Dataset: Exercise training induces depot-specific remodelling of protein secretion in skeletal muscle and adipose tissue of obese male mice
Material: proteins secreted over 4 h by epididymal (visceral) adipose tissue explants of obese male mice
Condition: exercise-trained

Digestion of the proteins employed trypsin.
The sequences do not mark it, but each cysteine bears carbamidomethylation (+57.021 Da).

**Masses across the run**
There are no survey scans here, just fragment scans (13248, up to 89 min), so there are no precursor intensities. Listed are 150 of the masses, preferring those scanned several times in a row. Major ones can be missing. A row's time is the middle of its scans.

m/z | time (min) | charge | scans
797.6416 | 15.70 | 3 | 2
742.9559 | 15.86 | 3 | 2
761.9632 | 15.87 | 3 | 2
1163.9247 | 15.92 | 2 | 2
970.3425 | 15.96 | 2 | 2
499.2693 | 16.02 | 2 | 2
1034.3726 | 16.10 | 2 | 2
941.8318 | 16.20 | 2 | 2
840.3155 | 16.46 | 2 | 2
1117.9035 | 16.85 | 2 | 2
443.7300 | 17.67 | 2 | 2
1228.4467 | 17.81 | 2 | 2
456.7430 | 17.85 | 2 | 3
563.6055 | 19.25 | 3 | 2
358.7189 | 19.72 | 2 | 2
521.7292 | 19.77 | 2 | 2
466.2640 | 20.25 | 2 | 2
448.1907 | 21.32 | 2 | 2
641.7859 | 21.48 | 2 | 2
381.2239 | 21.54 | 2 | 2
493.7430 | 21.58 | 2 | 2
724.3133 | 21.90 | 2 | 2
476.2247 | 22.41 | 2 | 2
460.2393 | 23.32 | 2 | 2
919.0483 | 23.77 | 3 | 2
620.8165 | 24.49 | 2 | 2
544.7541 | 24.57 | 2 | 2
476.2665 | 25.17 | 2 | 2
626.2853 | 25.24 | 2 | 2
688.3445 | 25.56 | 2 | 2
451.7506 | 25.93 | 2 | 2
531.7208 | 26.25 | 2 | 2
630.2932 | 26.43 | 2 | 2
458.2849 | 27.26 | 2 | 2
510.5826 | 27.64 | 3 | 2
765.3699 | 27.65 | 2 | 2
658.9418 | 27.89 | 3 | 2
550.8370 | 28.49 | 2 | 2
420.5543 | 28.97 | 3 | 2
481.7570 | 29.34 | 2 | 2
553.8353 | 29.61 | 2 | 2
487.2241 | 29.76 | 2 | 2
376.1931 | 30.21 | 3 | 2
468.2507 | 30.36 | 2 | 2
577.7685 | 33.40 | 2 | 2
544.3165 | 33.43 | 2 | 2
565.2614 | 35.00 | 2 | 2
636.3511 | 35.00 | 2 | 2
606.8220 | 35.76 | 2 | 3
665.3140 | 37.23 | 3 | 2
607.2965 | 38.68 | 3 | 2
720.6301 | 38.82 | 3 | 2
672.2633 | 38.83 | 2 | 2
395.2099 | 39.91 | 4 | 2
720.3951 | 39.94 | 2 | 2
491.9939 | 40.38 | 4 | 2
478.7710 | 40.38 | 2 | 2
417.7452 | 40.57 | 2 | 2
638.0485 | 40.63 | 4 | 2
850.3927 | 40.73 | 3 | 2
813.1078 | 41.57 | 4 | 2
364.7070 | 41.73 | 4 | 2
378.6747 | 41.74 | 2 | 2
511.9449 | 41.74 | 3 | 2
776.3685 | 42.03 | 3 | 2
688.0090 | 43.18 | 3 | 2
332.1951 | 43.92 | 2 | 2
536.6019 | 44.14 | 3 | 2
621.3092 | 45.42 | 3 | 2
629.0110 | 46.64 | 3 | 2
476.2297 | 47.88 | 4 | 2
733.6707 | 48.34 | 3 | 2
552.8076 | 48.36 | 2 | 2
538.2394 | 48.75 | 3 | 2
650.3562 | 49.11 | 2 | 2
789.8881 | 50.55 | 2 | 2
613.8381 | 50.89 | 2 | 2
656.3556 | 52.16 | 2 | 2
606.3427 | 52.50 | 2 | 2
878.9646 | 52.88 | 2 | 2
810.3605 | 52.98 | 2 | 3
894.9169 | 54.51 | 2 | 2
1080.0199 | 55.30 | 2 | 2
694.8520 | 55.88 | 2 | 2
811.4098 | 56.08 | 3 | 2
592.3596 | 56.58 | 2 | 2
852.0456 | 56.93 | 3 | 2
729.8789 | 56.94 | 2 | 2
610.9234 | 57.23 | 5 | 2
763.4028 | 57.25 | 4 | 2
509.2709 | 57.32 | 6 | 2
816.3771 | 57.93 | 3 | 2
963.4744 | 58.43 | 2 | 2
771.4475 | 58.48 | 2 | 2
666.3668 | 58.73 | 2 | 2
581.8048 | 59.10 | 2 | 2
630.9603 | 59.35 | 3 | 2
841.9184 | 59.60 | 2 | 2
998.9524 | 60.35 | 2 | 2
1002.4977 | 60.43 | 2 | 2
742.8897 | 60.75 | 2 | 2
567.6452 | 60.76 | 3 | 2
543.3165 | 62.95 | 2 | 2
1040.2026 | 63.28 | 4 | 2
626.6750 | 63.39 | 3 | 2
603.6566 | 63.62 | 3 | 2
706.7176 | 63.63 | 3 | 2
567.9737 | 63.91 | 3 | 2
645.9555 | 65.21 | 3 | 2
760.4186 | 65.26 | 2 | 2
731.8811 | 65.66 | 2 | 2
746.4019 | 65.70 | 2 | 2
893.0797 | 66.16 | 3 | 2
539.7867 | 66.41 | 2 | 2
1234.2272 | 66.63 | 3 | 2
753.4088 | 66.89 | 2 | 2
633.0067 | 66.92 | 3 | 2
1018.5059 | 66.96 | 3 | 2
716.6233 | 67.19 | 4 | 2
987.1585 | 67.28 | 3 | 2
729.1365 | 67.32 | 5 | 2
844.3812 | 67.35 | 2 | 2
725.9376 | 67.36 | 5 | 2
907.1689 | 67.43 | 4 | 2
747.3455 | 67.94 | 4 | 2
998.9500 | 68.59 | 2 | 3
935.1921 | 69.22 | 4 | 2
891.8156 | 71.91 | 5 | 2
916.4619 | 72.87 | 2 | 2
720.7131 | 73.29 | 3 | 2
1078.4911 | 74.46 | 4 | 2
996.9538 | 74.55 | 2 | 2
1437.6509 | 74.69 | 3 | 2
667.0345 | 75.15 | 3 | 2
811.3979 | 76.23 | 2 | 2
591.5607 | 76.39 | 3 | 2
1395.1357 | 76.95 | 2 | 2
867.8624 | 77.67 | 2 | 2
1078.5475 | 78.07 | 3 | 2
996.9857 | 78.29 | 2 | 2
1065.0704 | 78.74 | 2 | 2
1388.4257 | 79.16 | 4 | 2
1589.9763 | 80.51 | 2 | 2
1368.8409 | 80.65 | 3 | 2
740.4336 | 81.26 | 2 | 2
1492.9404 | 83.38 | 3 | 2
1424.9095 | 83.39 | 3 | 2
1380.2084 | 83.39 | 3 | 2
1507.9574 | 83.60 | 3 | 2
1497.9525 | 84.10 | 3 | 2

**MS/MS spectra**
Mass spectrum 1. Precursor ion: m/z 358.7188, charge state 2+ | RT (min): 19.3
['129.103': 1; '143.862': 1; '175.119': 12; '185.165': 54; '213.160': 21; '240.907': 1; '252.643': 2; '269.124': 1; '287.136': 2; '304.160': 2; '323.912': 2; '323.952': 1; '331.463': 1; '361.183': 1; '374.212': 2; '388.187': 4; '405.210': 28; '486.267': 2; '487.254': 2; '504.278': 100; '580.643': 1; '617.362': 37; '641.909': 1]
Best hit: VITAGQK - favoured
Peak identities: 504.28 -> y5, 185.17 -> a2, 617.36 -> y6, 213.16 -> b2, 487.25 -> y5-NH3, 486.27 -> y5-H2O, 252.64 -> y5²⁺, 129.10 -> y1-H2O

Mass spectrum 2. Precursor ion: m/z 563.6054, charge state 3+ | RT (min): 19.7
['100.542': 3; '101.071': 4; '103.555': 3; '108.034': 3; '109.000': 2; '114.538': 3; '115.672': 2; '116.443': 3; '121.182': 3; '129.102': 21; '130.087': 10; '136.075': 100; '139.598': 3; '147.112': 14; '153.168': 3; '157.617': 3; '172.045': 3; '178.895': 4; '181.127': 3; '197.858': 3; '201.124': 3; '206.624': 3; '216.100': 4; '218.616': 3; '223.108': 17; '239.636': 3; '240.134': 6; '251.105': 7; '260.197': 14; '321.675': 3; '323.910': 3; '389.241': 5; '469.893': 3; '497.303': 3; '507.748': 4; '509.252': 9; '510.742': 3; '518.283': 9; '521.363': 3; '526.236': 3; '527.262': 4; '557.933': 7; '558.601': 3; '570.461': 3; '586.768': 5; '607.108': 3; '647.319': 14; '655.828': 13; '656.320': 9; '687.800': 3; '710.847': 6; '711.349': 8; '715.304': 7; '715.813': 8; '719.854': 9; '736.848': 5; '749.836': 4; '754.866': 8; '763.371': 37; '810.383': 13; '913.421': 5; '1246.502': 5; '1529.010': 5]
Best hit: YSQKEDKYEEEIK - secure
Peak identities: 136.08 -> imm Y, 763.37 -> y12²⁺, 129.10 -> y1-H2O, 223.11 -> a2, 647.32 -> y5, 260.20 -> y2, 147.11 -> y1, 810.38 -> y6, 655.83 -> y10²⁺, 130.09 -> y1-NH3, 509.25 -> y12³⁺, 518.28 -> y4, 719.85 -> y11²⁺, 711.35 -> y11-NH3²⁺, 754.87 -> y12-NH3²⁺, 557.93 -> prec-NH3³⁺, 715.30 -> b11²⁺, 251.11 -> b2, 710.85 -> y11-H2O²⁺, 389.24 -> y3, 101.07 -> imm Q, 216.10 -> SQ internal, 527.26 -> y8²⁺

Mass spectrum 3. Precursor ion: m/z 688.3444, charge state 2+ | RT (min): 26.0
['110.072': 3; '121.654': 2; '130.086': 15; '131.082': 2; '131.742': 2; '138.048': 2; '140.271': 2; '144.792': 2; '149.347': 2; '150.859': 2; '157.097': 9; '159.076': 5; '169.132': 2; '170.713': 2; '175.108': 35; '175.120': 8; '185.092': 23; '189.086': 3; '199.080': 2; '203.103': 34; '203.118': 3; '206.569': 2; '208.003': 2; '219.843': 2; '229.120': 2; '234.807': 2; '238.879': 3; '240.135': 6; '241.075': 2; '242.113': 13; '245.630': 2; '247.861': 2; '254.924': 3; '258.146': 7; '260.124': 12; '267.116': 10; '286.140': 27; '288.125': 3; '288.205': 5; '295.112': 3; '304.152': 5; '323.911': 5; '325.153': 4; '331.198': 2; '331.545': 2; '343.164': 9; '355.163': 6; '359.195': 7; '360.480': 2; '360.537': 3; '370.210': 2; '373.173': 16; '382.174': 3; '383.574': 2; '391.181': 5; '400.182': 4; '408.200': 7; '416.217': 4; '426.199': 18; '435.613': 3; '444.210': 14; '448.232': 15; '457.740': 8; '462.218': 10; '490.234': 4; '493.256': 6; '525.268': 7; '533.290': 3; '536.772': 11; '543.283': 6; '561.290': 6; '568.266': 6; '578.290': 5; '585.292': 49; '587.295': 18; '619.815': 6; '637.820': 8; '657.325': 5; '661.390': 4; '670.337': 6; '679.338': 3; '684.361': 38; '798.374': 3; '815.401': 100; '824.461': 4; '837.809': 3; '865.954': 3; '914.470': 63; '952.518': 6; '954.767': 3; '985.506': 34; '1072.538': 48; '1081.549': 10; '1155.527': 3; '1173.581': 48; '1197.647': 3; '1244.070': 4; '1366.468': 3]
Best hit: TTTSAVMVHCLR - secure
Peak identities: 815.40 -> y6, 914.47 -> y7, 585.29 -> y4, 1173.58 -> y10, 1072.54 -> y9, 684.36 -> y5, 175.11 -> a2, 985.51 -> y8, 203.10 -> b2, 286.14 -> b3-H2O, 185.09 -> b2-H2O, 587.30 -> y10²⁺, 373.17 -> b4-H2O, 448.23 -> y3, 444.21 -> b5-H2O, 242.11 -> TSA-H2O internal, 260.12 -> TSA internal, 536.77 -> y9²⁺, 462.22 -> b5, 457.74 -> y7²⁺, 175.12 -> y1, 637.82 -> y11²⁺, 359.20 -> TSAV internal, 408.20 -> y6²⁺, 258.15 -> SAV internal, 568.27 -> y4-NH3, 561.29 -> b6, 240.14 -> SAV-H2O internal, 493.26 -> y8²⁺, 543.28 -> b6-H2O, 578.29 -> y10-H2O²⁺, 391.18 -> b4, 159.08 -> SA internal, 288.21 -> y2, 304.15 -> b3, 798.37 -> y6-NH3, 679.34 -> prec-H2O²⁺, 533.29 -> a6, 110.07 -> imm H, 189.09 -> TS internal, 131.08 -> SA-CO internal

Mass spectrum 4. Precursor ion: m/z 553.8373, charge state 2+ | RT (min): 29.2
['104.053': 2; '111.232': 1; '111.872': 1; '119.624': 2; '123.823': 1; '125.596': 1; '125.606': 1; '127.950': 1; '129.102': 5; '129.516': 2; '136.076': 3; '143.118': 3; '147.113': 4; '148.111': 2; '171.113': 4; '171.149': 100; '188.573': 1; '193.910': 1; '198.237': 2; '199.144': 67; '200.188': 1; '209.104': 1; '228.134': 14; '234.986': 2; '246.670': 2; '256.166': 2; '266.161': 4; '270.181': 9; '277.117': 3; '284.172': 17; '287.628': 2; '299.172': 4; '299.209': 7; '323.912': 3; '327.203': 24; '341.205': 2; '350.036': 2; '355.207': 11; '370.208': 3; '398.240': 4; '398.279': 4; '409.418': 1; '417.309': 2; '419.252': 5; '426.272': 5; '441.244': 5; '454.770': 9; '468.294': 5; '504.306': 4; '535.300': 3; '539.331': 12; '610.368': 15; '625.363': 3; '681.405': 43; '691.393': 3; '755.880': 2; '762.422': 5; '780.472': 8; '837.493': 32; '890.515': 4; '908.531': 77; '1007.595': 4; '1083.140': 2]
Best hit: VVAGVAAALAHK - secure
Peak identities: 171.15 -> a2, 908.53 -> y10, 199.14 -> b2, 681.41 -> y7, 837.49 -> y9, 327.20 -> b4, 284.17 -> y2, 610.37 -> y6, 228.13 -> VAG internal, 539.33 -> y5, 355.21 -> y3, 270.18 -> b3, 454.77 -> y10²⁺, 780.47 -> y8, 299.21 -> a4, 426.27 -> b5, 468.29 -> y4, 419.25 -> y9²⁺, 129.10 -> y1-H2O, 398.28 -> a5, 171.11 -> VA internal, 504.31 -> y11²⁺, 266.16 -> y2-H2O, 1007.60 -> y11, 147.11 -> y1, 299.17 -> AGVA internal, 143.12 -> VA-CO internal, 256.17 -> AAL internal, 341.21 -> y7²⁺, 209.10 -> AH internal

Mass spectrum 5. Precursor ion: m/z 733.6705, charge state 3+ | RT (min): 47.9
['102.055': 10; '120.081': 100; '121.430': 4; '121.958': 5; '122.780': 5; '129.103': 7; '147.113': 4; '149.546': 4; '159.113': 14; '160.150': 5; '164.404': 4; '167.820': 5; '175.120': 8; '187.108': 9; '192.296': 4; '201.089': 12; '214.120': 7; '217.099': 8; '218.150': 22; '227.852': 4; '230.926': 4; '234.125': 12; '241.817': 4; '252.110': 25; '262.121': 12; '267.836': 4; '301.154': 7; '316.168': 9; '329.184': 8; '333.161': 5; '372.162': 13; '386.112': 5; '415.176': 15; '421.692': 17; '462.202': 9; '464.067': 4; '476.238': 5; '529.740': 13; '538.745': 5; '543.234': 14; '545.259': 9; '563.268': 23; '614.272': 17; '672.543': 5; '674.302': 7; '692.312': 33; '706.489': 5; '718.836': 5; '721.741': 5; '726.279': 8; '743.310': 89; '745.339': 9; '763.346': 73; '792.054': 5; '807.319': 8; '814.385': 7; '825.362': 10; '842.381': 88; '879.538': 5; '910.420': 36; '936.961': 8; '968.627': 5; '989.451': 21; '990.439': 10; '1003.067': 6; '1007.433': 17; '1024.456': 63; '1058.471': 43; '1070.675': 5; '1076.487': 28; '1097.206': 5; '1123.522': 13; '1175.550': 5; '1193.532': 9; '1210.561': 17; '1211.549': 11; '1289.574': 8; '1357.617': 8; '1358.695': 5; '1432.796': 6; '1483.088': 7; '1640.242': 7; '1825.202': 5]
Best hit: NHYQAEVFSVNFAESEEAK - secure
Peak identities: 120.08 -> imm F, 743.31 -> b6, 842.38 -> b7, 763.35 -> y7, 1024.46 -> y9, 1058.47 -> b9-H2O, 910.42 -> y8, 692.31 -> y6, 1076.49 -> b9, 252.11 -> b2, 563.27 -> y5, 218.15 -> y2, 989.45 -> b8, 421.69 -> b7²⁺, 614.27 -> b5, 1007.43 -> y9-NH3, 1210.56 -> y11, 415.18 -> b3, 543.23 -> b4, 159.11 -> SV-CO internal, 372.16 -> b6²⁺, 529.74 -> b9-H2O²⁺, 1123.52 -> y10, 262.12 -> NF internal, 234.13 -> NF-CO internal, 201.09 -> AE internal, 825.36 -> b7-NH3, 102.06 -> imm E, 187.11 -> SV internal, 462.20 -> NFAE internal, 1193.53 -> y11-NH3, 745.34 -> y7-H2O, 545.26 -> y5-H2O, 1357.62 -> y12, 726.28 -> b6-NH3, 329.18 -> y3-H2O, 1289.57 -> b11, 814.39 -> a7, 674.30 -> y6-H2O, 129.10 -> y1-H2O, 301.15 -> SVN internal, 214.12 -> VN internal, 718.84 -> b12²⁺, 538.75 -> b9²⁺, 1175.55 -> b10, 476.24 -> y4, 147.11 -> y1

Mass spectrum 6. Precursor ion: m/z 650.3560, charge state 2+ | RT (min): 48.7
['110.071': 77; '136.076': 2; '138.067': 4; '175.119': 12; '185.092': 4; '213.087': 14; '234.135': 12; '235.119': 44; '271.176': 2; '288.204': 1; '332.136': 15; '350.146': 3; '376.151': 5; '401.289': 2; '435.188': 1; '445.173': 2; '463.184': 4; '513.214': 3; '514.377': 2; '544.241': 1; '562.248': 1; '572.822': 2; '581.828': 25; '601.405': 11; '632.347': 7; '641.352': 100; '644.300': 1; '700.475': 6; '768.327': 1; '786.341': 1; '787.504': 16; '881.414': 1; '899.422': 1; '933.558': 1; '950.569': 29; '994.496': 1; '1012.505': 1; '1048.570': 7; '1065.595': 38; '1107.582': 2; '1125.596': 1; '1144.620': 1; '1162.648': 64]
Best hit: HPDYSVSLLLR - secure
Peak identities: 641.35 -> prec-H2O²⁺, 110.07 -> imm H, 1162.65 -> y10, 235.12 -> b2, 1065.60 -> y9, 950.57 -> y8, 581.83 -> y10²⁺, 787.50 -> y7, 332.14 -> b3-H2O, 213.09 -> PD internal, 175.12 -> y1, 601.41 -> y5, 1048.57 -> y9-NH3, 700.48 -> y6, 376.15 -> PDY internal, 185.09 -> PD-CO internal, 463.18 -> PDYS internal, 350.15 -> b3, 513.21 -> b4, 514.38 -> y4, 271.18 -> y2-NH3, 136.08 -> imm Y, 401.29 -> y3, 572.82 -> y10-H2O²⁺, 1107.58 -> b10-H2O, 899.42 -> b8, 288.20 -> y2, 1012.51 -> b9, 881.41 -> b8-H2O, 1125.60 -> b10, 994.50 -> b9-H2O, 562.25 -> PDYSV internal, 786.34 -> b7, 768.33 -> b7-H2O

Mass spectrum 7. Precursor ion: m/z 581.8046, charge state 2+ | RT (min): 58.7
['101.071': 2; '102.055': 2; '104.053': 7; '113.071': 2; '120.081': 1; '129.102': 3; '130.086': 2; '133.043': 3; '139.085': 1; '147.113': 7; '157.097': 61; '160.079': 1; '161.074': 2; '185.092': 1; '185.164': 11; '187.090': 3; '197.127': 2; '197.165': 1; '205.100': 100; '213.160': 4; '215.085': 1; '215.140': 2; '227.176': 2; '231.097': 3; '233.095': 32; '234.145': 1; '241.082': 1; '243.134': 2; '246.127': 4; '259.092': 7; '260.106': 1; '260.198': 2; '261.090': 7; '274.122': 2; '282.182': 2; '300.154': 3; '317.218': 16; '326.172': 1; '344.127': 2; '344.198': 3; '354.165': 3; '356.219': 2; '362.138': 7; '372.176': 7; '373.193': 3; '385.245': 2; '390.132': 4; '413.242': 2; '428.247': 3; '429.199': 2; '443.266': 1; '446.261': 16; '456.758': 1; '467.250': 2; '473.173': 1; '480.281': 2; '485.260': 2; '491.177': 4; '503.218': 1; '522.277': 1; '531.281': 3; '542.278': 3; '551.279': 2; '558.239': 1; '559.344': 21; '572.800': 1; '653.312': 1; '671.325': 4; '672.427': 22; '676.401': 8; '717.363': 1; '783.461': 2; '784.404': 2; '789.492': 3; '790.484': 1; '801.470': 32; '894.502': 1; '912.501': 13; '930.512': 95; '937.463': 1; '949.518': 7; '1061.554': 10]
Best hit: TMEEILEGLK - secure
Peak identities: 205.10 -> a2, 930.51 -> y8, 233.10 -> b2, 801.47 -> y7, 672.43 -> y6, 559.34 -> y5, 317.22 -> y3, 446.26 -> y4, 912.50 -> y8-H2O, 1061.55 -> y9, 259.09 -> EE internal, 362.14 -> b3, 147.11 -> y1, 104.05 -> imm M, 261.09 -> ME internal, 372.18 -> EEI internal, 491.18 -> b4, 390.13 -> MEE internal, 300.15 -> LEG internal, 129.10 -> y1-H2O, 531.28 -> y9²⁺, 428.25 -> y4-H2O, 354.17 -> EEI-H2O internal, 231.10 -> EE-CO internal, 783.46 -> y7-H2O, 260.20 -> y2, 485.26 -> EEIL internal, 413.24 -> ILEG internal, 243.13 -> EI internal, 215.14 -> EI-CO internal, 356.22 -> EIL internal, 344.13 -> b3-H2O, 227.18 -> IL internal, 130.09 -> y1-NH3, 102.06 -> imm E, 572.80 -> prec-H2O²⁺, 473.17 -> b4-H2O, 215.09 -> b2-H2O, 503.22 -> MEEI internal, 456.76 -> y8-H2O²⁺, 241.08 -> EE-H2O internal, 522.28 -> y9-H2O²⁺

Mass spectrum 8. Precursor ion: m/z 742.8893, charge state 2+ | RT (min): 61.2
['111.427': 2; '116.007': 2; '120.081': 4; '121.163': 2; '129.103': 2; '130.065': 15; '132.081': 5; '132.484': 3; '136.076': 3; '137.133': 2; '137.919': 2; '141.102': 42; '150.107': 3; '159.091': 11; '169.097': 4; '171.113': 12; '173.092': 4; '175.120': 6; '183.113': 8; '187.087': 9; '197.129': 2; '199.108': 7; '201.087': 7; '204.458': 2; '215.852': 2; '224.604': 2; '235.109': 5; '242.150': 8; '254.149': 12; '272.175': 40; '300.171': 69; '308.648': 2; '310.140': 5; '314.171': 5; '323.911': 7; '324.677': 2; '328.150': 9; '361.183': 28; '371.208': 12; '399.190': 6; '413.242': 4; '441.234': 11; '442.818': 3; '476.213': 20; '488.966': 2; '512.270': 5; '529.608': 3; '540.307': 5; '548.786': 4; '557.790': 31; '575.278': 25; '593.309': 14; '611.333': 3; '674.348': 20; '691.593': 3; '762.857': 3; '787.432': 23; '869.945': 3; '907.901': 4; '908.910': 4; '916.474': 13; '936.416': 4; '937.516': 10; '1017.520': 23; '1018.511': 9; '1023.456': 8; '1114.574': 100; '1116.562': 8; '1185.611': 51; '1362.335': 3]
Best hit: LWAPTELVVN[Deamidated]GER - secure
Peak identities: 1114.57 -> y10, 300.17 -> b2, 1185.61 -> y11, 141.10 -> AP-CO internal, 272.18 -> a2, 557.79 -> y10²⁺, 361.18 -> y3, 575.28 -> y5, 787.43 -> y7, 1017.52 -> y9, 674.35 -> y6, 476.21 -> y4, 593.31 -> y11²⁺, 916.47 -> y8, 171.11 -> PT-CO internal, 371.21 -> b3, 159.09 -> imm W, 441.23 -> PTEL internal, 328.15 -> PTE internal, 199.11 -> PT internal, 175.12 -> y1, 399.19 -> APTE internal, 314.17 -> VVN[Deamidated] internal, 310.14 -> PTE-H2O internal, 540.31 -> PTELV internal, 548.79 -> y10-H2O²⁺, 169.10 -> AP internal

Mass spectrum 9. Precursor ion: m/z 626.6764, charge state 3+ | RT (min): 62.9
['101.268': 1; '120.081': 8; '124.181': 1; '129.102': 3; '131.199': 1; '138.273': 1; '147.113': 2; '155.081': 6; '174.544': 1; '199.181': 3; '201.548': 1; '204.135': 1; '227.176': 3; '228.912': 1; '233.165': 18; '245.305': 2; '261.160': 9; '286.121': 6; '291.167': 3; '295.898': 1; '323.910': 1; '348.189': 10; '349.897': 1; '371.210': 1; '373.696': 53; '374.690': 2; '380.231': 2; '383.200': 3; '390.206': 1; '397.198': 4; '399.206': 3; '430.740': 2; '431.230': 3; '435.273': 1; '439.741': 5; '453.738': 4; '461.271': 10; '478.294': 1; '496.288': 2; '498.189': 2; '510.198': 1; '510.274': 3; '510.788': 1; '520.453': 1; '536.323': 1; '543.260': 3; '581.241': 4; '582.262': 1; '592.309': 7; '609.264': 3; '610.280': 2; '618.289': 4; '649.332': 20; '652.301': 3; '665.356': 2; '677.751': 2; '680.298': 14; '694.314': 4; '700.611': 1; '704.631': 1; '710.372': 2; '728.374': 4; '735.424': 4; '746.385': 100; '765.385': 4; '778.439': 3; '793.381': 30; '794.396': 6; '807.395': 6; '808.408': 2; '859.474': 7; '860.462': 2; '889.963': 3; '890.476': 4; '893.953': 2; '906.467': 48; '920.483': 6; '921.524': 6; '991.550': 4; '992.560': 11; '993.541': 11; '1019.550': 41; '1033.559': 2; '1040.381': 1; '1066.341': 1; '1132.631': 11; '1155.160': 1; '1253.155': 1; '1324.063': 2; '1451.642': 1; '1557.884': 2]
Best hit: VGEGEHAILLLPGMLGSGK - secure
Peak identities: 746.39 -> y8, 373.70 -> y8²⁺, 906.47 -> b9, 1019.55 -> b10, 793.38 -> b8, 649.33 -> y7, 680.30 -> b7, 1132.63 -> b11, 348.19 -> y4, 461.27 -> y5, 859.47 -> y9, 592.31 -> y6, 155.08 -> PG internal, 286.12 -> PGM internal, 397.20 -> b8²⁺, 728.37 -> y8-H2O, 453.74 -> b9²⁺, 765.39 -> a8, 991.55 -> a10, 129.10 -> a2, 543.26 -> PGMLGS internal, 652.30 -> a7, 889.96 -> y18²⁺, 399.21 -> LPGM internal, 227.18 -> IL internal, 609.26 -> b6, 291.17 -> y3, 510.27 -> b10²⁺, 199.18 -> IL-CO internal, 147.11 -> y1, 435.27 -> HAIL internal, 204.14 -> y2

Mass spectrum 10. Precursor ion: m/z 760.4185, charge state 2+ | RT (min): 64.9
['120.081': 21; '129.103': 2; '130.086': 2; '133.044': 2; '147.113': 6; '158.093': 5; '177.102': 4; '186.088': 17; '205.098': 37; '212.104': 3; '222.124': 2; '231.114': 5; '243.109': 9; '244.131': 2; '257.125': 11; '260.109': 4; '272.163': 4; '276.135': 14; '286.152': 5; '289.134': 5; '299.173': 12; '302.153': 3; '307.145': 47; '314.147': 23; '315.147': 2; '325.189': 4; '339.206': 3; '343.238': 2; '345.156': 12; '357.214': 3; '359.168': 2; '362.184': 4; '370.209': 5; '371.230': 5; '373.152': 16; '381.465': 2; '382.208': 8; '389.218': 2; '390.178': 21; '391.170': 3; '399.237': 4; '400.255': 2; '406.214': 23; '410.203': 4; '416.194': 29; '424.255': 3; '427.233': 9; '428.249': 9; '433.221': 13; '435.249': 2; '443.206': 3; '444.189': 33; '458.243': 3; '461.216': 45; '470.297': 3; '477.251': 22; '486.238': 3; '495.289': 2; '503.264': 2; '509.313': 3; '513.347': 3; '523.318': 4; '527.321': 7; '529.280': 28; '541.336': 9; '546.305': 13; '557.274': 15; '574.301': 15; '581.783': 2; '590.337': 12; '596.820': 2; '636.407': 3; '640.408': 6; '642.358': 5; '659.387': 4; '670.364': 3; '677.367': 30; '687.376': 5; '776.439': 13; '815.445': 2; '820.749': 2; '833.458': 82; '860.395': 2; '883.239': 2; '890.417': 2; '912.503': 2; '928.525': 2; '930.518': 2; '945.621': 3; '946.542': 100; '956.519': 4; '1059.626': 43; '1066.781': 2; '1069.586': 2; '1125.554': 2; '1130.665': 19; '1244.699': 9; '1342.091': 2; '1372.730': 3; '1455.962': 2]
Best hit: FGANAILGVSLAVCK - secure
Peak identities: 946.54 -> y9, 833.46 -> y8, 307.15 -> y2, 461.22 -> b5, 1059.63 -> y10, 205.10 -> b2, 444.19 -> b5-NH3, 677.37 -> y6, 406.21 -> y3, 314.15 -> GANA internal, 477.25 -> y4, 120.08 -> imm F, 390.18 -> b4, 1130.67 -> y11, 186.09 -> AN internal, 373.15 -> b4-NH3, 557.27 -> b6-NH3, 574.30 -> b6, 276.14 -> b3, 546.31 -> a6, 776.44 -> y7, 433.22 -> a5, 299.17 -> NAI internal, 590.34 -> y5, 257.13 -> ANA internal, 1244.70 -> y12, 243.11 -> GAN internal, 147.11 -> y1, 370.21 -> ANAI internal, 371.23 -> VSLA internal, 289.13 -> y2-H2O, 158.09 -> AN-CO internal, 177.10 -> a2, 272.16 -> SLA internal, 362.18 -> a4, 260.11 -> VC internal, 443.21 -> b5-H2O, 357.21 -> LGVS internal, 670.36 -> b7-NH3, 129.10 -> y1-H2O, 912.50 -> b10-H2O, 130.09 -> y1-NH3, 815.45 -> y8-H2O, 133.04 -> imm C(cam), 244.13 -> GVS internal, 928.53 -> y9-H2O

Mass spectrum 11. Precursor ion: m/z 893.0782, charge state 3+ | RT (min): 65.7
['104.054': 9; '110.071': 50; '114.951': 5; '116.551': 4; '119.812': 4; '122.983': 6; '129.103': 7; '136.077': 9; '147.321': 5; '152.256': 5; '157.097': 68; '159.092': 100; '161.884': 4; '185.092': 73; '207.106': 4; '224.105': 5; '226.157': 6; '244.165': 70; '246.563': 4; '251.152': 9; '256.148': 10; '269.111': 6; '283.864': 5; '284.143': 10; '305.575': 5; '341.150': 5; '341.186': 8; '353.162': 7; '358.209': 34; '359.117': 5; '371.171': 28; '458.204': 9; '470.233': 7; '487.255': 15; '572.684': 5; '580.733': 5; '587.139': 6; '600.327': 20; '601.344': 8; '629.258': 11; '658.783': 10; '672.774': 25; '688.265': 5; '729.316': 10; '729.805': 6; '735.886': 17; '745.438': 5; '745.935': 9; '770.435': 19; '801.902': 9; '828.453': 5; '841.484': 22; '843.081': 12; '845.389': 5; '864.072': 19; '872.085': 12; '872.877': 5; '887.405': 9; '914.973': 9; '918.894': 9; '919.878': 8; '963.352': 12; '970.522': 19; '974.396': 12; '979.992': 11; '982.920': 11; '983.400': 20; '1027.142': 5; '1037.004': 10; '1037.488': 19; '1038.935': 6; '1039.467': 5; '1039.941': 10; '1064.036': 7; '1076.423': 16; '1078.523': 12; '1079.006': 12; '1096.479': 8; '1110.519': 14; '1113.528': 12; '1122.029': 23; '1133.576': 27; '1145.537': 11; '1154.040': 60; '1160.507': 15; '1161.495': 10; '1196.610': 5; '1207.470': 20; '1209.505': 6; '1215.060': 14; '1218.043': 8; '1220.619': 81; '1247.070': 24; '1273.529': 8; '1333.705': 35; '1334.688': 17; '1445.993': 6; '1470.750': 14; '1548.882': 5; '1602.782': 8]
Best hit: SPWSM[Oxidation]DENLMHISYEAGILENPK - secure
Peak identities: 159.09 -> imm W, 1220.62 -> y11, 185.09 -> b2, 244.17 -> y2, 157.10 -> a2, 1154.04 -> y20²⁺, 110.07 -> imm H, 1333.71 -> y12, 358.21 -> y3, 371.17 -> b3, 1133.58 -> y10, 672.77 -> b11²⁺, 1247.07 -> y21²⁺, 841.48 -> y8, 600.33 -> y5, 1207.47 -> b10, 970.52 -> y9, 864.07 -> y22³⁺, 770.44 -> y7, 735.89 -> y13²⁺, 1076.42 -> b9, 1160.51 -> b20²⁺, 487.26 -> y4, 1110.52 -> y19²⁺, 1470.75 -> y13, 1078.52 -> y19-CH4SO²⁺, 963.35 -> b8, 974.40 -> b17-NH3²⁺, 982.92 -> b17²⁺, 1145.54 -> y20-NH3²⁺, 1037.00 -> y18²⁺, 729.32 -> b12²⁺, 887.41 -> prec-NH3³⁺, 914.97 -> y16²⁺, 458.20 -> b4, 104.05 -> imm M, 251.15 -> HI internal, 136.08 -> imm Y, 918.89 -> b15²⁺, 341.19 -> y3-NH3, 470.23 -> y4-NH3, 353.16 -> b3-H2O, 129.10 -> y1-H2O, 226.16 -> y2-H2O, 1039.47 -> b18²⁺

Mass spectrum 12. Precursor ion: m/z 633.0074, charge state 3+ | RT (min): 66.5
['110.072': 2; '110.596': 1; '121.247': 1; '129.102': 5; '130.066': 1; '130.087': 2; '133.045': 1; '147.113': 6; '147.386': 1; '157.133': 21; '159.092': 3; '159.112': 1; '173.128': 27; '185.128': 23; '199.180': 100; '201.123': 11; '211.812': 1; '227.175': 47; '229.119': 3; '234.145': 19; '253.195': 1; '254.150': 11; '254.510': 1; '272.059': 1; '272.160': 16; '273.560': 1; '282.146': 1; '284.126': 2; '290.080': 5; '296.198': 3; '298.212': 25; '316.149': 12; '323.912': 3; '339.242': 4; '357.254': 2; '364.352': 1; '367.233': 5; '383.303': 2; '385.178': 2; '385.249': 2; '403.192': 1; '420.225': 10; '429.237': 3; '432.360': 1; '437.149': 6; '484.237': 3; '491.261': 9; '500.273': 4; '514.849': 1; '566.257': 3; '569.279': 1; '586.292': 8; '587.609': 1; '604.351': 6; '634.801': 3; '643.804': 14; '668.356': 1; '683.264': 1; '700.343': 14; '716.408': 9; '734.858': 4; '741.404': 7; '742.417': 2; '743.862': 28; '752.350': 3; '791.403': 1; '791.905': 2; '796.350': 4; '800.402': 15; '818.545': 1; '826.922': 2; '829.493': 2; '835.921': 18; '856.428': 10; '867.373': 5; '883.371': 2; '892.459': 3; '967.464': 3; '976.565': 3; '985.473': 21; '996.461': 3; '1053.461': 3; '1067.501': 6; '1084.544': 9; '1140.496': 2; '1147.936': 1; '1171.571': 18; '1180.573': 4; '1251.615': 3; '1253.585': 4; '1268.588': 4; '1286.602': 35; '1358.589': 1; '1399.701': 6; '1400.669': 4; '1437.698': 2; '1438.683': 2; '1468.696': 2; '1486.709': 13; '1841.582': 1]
Best hit: LIALSIDSVEDHLAWSK - secure
Peak identities: 199.18 -> a2, 227.18 -> b2, 1286.60 -> y11, 743.86 -> y13²⁺, 173.13 -> LS-CO internal, 298.21 -> b3, 185.13 -> IA internal, 985.47 -> y8, 157.13 -> IA-CO internal, 234.15 -> y2, 835.92 -> y15²⁺, 1171.57 -> y10, 272.16 -> ALS internal, 800.40 -> y14²⁺, 643.80 -> y11²⁺, 700.34 -> y12²⁺, 1486.71 -> y13, 316.15 -> SID internal, 254.15 -> ALS-H2O internal, 201.12 -> LS internal, 856.43 -> y7, 420.23 -> y3, 491.26 -> y4, 1084.54 -> y9, 586.29 -> y10²⁺, 741.40 -> y6, 147.11 -> y1, 604.35 -> y5, 1399.70 -> y12, 129.10 -> y1-H2O, 1268.59 -> y11-H2O, 734.86 -> y13-H2O²⁺, 634.80 -> y11-H2O²⁺, 159.09 -> imm W, 484.24 -> y8-H2O²⁺, 967.46 -> y8-H2O, 892.46 -> y16²⁺, 429.24 -> LSID internal, 229.12 -> ID internal, 1468.70 -> y13-H2O, 110.07 -> imm H, 791.91 -> y14-H2O²⁺+i, 130.09 -> y1-NH3, 826.92 -> y15-H2O²⁺, 403.19 -> y3-NH3, 791.40 -> y14-H2O²⁺

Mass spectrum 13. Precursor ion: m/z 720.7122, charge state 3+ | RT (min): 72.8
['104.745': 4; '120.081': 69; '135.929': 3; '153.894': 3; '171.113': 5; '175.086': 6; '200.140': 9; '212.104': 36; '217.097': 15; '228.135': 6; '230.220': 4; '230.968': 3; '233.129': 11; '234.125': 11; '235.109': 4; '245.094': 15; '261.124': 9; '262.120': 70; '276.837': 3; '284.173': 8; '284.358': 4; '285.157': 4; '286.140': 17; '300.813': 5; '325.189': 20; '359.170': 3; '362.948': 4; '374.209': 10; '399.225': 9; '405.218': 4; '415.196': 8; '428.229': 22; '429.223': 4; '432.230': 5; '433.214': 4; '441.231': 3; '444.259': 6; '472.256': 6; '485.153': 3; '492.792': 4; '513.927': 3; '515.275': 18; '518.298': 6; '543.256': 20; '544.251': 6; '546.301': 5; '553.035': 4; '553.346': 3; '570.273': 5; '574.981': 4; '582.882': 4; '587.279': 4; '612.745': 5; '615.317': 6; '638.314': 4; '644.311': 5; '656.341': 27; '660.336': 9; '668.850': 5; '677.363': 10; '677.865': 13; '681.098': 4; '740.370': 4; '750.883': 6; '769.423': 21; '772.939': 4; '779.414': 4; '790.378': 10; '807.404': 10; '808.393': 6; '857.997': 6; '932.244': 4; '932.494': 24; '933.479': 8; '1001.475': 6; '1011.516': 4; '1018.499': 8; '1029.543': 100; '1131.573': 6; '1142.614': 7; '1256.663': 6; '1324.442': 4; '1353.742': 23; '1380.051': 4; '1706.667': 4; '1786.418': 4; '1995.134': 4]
Best hit: FNLGLDFPNLPYLIDGSHK - secure
Peak identities: 1029.54 -> y9, 262.12 -> b2, 120.08 -> imm F, 212.10 -> PN internal, 656.34 -> y6, 932.49 -> y8, 1353.74 -> y12, 428.23 -> y4, 769.42 -> y7, 325.19 -> PNL internal, 543.26 -> y5, 515.28 -> y9²⁺, 286.14 -> GLD internal, 245.09 -> b2-NH3, 677.87 -> y12²⁺+i, 233.13 -> PY-CO internal, 234.13 -> a2, 790.38 -> b7-NH3, 677.36 -> y12²⁺, 807.40 -> b7, 374.21 -> LPY internal, 261.12 -> PY internal, 200.14 -> NL-CO internal, 399.23 -> LGLD internal, 660.34 -> b6, 284.17 -> y2, 415.20 -> b4-NH3, 1018.50 -> b9, 1142.61 -> y10, 228.14 -> NL internal, 472.26 -> FPNL internal, 750.88 -> y13²⁺, 808.39 -> y14²⁺, 1256.66 -> y11, 1131.57 -> b10, 1001.48 -> b9-NH3, 668.85 -> y12-NH3²⁺, 171.11 -> LG internal, 432.23 -> b4, 285.16 -> NLG internal, 1011.52 -> y9-H2O, 779.41 -> a7, 638.31 -> y6-H2O, 359.17 -> FPN internal

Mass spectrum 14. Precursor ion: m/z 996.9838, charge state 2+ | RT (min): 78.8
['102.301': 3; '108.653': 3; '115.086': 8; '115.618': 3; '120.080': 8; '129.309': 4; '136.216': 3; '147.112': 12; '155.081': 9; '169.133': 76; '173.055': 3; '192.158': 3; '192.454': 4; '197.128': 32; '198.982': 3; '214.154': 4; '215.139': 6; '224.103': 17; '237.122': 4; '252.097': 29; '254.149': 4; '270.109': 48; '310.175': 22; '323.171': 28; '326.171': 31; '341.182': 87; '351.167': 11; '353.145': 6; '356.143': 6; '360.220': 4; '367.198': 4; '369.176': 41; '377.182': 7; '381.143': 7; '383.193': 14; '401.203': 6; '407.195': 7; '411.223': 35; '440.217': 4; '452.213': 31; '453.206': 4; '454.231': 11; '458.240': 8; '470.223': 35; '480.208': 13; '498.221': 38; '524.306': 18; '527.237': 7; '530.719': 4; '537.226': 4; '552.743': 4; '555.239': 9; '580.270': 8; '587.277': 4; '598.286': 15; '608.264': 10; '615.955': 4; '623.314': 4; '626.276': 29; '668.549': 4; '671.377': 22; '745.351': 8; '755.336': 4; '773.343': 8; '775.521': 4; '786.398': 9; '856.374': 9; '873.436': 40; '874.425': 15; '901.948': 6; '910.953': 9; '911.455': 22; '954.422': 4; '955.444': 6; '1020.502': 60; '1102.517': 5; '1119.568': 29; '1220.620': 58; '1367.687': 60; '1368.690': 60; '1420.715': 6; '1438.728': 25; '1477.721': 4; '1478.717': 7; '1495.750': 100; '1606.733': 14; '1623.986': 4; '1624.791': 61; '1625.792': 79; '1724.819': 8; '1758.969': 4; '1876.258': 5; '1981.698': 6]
Best hit: N[Deamidated]GPVEGAFTVFSDFLTYK - secure
Peak identities: 1495.75 -> y13, 341.18 -> a4, 1625.79 -> y14+i, 169.13 -> PV-CO internal, 1624.79 -> y14, 1368.69 -> y11+i, 1020.50 -> y8, 1367.69 -> y11, 1220.62 -> y10, 270.11 -> b3, 369.18 -> b4, 873.44 -> y7, 498.22 -> b5, 411.22 -> y3, 470.22 -> a5, 197.13 -> PV internal, 326.17 -> PVE internal, 1119.57 -> y9, 626.28 -> b7, 252.10 -> b3-H2O, 1438.73 -> y12, 310.18 -> y2, 671.38 -> y5, 524.31 -> y4, 598.29 -> a7, 383.19 -> GPVE internal, 480.21 -> b5-H2O, 147.11 -> y1, 351.17 -> b4-H2O, 454.23 -> PVEGA internal, 608.26 -> b7-H2O, 555.24 -> b6, 910.95 -> y16²⁺, 155.08 -> GP internal, 856.37 -> b9-H2O, 786.40 -> y6, 773.34 -> b8, 120.08 -> imm F, 745.35 -> a8, 377.18 -> GAFT internal, 1478.72 -> y13-NH3, 901.95 -> y16-H2O²⁺, 955.44 -> b10-H2O, 215.14 -> LT internal, 1420.72 -> y12-H2O, 1102.52 -> b11-H2O, 1477.72 -> y13-H2O, 537.23 -> b6-H2O, 254.15 -> GPV internal, 755.34 -> b8-H2O, 173.06 -> b2

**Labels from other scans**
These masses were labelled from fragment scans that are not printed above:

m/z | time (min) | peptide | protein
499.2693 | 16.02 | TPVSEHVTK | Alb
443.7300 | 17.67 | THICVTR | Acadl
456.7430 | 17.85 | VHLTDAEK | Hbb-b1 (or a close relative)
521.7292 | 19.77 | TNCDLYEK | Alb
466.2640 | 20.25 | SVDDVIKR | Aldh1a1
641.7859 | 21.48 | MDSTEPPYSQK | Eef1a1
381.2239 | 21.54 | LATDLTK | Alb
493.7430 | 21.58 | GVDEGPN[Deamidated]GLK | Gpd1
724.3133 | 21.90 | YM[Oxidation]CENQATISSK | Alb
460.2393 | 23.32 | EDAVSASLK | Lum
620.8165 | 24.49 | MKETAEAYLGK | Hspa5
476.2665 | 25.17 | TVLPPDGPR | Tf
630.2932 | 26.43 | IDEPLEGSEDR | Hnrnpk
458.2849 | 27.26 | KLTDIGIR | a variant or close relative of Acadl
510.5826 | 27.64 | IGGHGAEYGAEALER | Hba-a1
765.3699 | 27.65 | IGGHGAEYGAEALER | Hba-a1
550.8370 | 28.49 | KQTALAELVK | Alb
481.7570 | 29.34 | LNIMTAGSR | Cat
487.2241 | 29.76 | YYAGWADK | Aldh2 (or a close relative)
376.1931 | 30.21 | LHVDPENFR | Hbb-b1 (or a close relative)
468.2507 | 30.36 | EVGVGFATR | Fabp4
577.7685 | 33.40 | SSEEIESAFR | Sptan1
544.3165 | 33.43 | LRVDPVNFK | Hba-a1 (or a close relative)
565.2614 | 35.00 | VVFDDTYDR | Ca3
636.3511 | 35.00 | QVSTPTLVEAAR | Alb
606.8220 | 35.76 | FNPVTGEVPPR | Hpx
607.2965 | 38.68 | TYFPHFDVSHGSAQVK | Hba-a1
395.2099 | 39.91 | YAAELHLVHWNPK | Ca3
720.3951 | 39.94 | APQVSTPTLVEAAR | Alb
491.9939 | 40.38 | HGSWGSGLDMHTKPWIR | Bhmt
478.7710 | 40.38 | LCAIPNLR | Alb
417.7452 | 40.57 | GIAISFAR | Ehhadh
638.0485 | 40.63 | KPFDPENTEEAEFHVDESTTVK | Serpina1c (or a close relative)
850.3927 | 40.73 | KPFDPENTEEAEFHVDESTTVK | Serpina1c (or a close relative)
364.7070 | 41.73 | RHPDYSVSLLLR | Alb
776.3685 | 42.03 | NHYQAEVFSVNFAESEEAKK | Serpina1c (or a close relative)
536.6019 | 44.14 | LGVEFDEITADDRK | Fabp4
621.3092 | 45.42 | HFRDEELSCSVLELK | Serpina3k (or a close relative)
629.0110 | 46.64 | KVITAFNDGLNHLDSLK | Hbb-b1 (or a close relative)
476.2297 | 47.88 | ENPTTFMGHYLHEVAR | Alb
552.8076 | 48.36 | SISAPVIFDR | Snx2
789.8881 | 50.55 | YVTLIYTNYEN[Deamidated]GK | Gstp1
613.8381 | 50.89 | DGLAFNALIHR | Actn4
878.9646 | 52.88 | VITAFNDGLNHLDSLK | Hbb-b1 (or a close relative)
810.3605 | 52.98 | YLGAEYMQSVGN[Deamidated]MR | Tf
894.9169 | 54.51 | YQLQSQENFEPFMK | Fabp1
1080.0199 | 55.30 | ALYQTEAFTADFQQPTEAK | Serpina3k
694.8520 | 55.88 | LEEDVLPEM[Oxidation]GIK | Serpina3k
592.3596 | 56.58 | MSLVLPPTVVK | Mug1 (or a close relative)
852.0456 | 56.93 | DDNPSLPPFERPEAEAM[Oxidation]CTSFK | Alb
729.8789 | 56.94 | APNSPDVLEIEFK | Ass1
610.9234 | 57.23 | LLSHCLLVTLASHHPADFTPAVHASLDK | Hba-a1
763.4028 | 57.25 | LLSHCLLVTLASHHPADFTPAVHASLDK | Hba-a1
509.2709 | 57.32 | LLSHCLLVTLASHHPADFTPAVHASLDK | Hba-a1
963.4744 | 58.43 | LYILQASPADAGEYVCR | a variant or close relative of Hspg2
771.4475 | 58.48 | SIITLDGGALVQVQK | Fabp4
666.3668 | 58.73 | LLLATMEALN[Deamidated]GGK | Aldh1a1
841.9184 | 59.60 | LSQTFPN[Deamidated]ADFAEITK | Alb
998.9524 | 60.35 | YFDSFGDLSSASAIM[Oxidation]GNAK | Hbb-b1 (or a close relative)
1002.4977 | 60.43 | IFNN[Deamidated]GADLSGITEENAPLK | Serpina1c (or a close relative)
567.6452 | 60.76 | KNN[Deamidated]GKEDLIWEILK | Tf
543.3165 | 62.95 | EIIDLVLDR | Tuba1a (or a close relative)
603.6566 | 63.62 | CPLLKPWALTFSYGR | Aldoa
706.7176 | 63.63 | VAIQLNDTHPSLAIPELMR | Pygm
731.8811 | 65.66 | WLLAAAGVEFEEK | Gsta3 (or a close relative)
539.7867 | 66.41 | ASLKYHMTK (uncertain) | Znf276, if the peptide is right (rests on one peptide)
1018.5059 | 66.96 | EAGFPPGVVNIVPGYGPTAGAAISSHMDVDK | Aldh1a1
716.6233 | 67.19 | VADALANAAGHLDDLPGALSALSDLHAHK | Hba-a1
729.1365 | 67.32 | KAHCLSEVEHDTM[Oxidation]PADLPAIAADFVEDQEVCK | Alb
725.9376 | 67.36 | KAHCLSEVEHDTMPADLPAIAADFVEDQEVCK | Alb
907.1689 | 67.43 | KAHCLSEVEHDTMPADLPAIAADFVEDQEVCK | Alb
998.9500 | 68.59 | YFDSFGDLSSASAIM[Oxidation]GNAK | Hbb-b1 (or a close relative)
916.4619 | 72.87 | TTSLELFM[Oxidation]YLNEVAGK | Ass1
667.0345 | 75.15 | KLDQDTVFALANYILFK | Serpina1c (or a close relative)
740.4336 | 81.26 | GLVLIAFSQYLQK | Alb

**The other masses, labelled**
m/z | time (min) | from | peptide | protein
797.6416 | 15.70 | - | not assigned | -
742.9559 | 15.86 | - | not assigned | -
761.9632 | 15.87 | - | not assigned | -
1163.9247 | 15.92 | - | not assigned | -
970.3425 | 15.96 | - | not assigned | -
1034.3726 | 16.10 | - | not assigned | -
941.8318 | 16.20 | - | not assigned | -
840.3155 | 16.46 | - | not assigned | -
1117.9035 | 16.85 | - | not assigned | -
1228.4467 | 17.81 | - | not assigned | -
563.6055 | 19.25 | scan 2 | YSQKEDKYEEEIK | Tpm3 (or a close relative)
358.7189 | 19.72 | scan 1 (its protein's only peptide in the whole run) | VITAGQK (uncertain) | Trav6-6, if the peptide is right (rests on one peptide)
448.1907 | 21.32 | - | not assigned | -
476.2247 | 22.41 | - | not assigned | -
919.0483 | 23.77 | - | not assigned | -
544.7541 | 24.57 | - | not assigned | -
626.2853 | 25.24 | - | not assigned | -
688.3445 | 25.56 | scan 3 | TTTSAVMVHCLR | Ces1d
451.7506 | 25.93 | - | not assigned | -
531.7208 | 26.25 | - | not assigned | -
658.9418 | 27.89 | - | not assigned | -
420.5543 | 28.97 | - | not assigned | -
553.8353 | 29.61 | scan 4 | VVAGVAAALAHK | a variant or close relative of Hbb-b1
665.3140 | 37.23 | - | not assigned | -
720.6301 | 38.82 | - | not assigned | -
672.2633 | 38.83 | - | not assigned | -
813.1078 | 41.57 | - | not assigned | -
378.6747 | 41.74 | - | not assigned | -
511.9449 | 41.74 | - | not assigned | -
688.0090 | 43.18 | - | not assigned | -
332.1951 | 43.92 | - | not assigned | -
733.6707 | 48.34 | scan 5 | NHYQAEVFSVNFAESEEAK | Serpina1c (or a close relative)
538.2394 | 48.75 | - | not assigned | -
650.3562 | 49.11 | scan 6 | HPDYSVSLLLR | Alb
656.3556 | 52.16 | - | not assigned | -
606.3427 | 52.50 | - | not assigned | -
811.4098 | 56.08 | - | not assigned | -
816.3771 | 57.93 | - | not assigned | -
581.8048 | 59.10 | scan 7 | TMEEILEGLK | Serpina3k
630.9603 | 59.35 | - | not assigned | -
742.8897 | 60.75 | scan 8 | LWAPTELVVN[Deamidated]GER | Dhdh
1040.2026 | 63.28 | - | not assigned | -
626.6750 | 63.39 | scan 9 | VGEGEHAILLLPGMLGSGK | Bphl
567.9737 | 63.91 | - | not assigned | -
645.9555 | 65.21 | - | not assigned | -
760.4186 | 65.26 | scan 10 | FGANAILGVSLAVCK | Eno1 (or a close relative)
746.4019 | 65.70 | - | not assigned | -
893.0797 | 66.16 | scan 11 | SPWSM[Oxidation]DENLMHISYEAGILENPK | Ass1
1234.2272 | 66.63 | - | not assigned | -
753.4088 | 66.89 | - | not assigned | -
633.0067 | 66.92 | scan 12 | LIALSIDSVEDHLAWSK | Prdx6
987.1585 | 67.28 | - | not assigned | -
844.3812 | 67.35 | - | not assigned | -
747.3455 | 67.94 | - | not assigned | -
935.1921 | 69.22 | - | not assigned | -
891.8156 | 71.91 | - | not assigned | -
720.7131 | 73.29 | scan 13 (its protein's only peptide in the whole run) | FNLGLDFPNLPYLIDGSHK | Gstm3 (rests on one peptide)
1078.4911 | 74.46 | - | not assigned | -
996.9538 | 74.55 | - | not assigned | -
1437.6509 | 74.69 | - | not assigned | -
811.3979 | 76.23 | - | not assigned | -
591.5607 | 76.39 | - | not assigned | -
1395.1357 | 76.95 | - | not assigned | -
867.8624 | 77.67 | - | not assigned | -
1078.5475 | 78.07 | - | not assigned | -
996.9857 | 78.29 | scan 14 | N[Deamidated]GPVEGAFTVFSDFLTYK | Ctsb
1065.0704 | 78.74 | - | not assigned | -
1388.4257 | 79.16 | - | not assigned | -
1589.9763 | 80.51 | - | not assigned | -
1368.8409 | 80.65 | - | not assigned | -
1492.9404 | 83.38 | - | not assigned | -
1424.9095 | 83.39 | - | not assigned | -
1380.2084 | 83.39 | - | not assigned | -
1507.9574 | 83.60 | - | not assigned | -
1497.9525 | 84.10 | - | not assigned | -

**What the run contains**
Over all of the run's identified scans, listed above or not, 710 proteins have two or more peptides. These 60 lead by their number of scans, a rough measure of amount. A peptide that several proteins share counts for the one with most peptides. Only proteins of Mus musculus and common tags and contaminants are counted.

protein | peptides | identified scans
Albumin (Alb, P07724) | 132 | 313
Fatty acid synthase (Fasn, P19096) | 103 | 129
Carbamoyl-phosphate synthase [ammonia], mitochondrial (Cps1, Q8C196) | 82 | 113
Serotransferrin (Tf, Q921I1) | 62 | 108
Alpha globin 1 (Hba-a1, Q91VB8) | 49 | 101
Hemoglobin subunit beta-1 (Hbb-b1, P02088) | 37 | 99
Carbonic anhydrase 3 (Ca3, P16015) | 38 | 78
Pregnancy zone protein (Pzp, Q61838) | 62 | 76
Murinoglobulin-1 (Mug1, P28665) | 58 | 75
Alpha-1-antitrypsin 1-3 (Serpina1c, Q00896) (or a close relative) | 41 | 73
Complement C3 (C3, P01027) | 68 | 72
Cytosolic 10-formyltetrahydrofolate dehydrogenase (Aldh1l1, Q8R0Y6) | 56 | 65
Fatty acid-binding protein, adipocyte (Fabp4, P04117) | 26 | 63
Basement membrane-specific heparan sulfate proteoglycan core protein (Hspg2, Q05793) | 57 | 62
Argininosuccinate synthase (Ass1, P16460) | 36 | 57
Serine (or cysteine) peptidase inhibitor, clade A, member 3K (Serpina3k, A0A0R4J0I1) | 30 | 53
Glutamate dehydrogenase 1, mitochondrial (Glud1, P26443) | 31 | 48
Actin, cytoplasmic 2 (Actg1, P63260) (or a close relative) | 24 | 48
Aldehyde dehydrogenase 1A1 (Aldh1a1, P24549) | 28 | 47
Glycogen phosphorylase, liver form (Pygl, Q9ET01) | 33 | 45
Vimentin (Vim, P20152) | 33 | 44
Heat shock cognate 71 kDa protein (Hspa8, P63017) | 30 | 44
Alpha-enolase (Eno1, P17182) | 29 | 43
Heat shock protein HSP 90-beta (Hsp90ab1, P11499) | 32 | 40
Elongation factor 2 (Eef2, P58252) | 38 | 39
Pyruvate carboxylase, mitochondrial (Pc, Q05920) | 36 | 39
EH domain-containing protein 2 (Ehd2, Q8BH64) | 32 | 38
Carboxylesterase 1C (Ces1c, P23953) | 24 | 38
ATP-citrate synthase (Acly, Q91V92) | 36 | 37
Adenosylhomocysteinase (Ahcy, P50247) | 28 | 37
Fructose-bisphosphate aldolase B (Aldob, Q91Y97) | 27 | 37
AHNAK nucleoprotein (Ahnak, E9Q616) | 34 | 36
Glutathione S-transferase Mu 1 (Gstm1, P10649) | 20 | 36
Gelsolin (Gsn, P13020) | 31 | 35
Sarcosine dehydrogenase, mitochondrial (Sardh, Q99LB7) | 30 | 35
Protein disulfide-isomerase (P4hb, P09103) | 27 | 35
Betaine--homocysteine S-methyltransferase 1 (Bhmt, O35490) | 23 | 35
Apolipoprotein A-I (Apoa1, Q00623) | 21 | 35
Alpha-actinin-4 (Actn4, P57780) | 32 | 34
Carboxylesterase 1D (Ces1d, Q8VCT4) | 29 | 34
Hemopexin (Hpx, Q91X72) | 26 | 34
Catalase (Cat, P24270) | 25 | 34
Clathrin heavy chain 1 (Cltc, Q68FD5) | 33 | 33
L-lactate dehydrogenase A chain (Ldha, P06151) | 25 | 33
Isocitrate dehydrogenase [NADP] cytoplasmic (Idh1, O88844) | 25 | 33
Transketolase (Tkt, P40142) | 27 | 32
Endoplasmic reticulum chaperone BiP (Hspa5, P20029) | 26 | 32
4-hydroxyphenylpyruvate dioxygenase (Hpd, P49429) | 23 | 32
Methanethiol oxidase (Selenbp1, P17563) | 25 | 31
NADP-dependent malic enzyme (Me1, P06801) | 25 | 30
Albumin (ALB, P02769, Bos taurus), a common contaminant | 25 | 30
Fructose-bisphosphate aldolase A (Aldoa, P05064) | 21 | 30
Pyruvate kinase PKM (Pkm, P52480) | 27 | 29
Phosphoglucomutase-1 (Pgm1, Q9D0F9) | 25 | 28
Tubulin beta-4B chain (Tubb4b, P68372) | 19 | 28
Elongation factor 1-alpha 1 (Eef1a1, P10126) | 19 | 28
Arginase-1 (Arg1, Q61176) | 19 | 28
Vinculin (Vcl, Q64727) | 27 | 27
Endoplasmin (Hsp90b1, P08113) | 26 | 27
Fructose-1,6-bisphosphatase 1 (Fbp1, Q9QXD6) | 21 | 27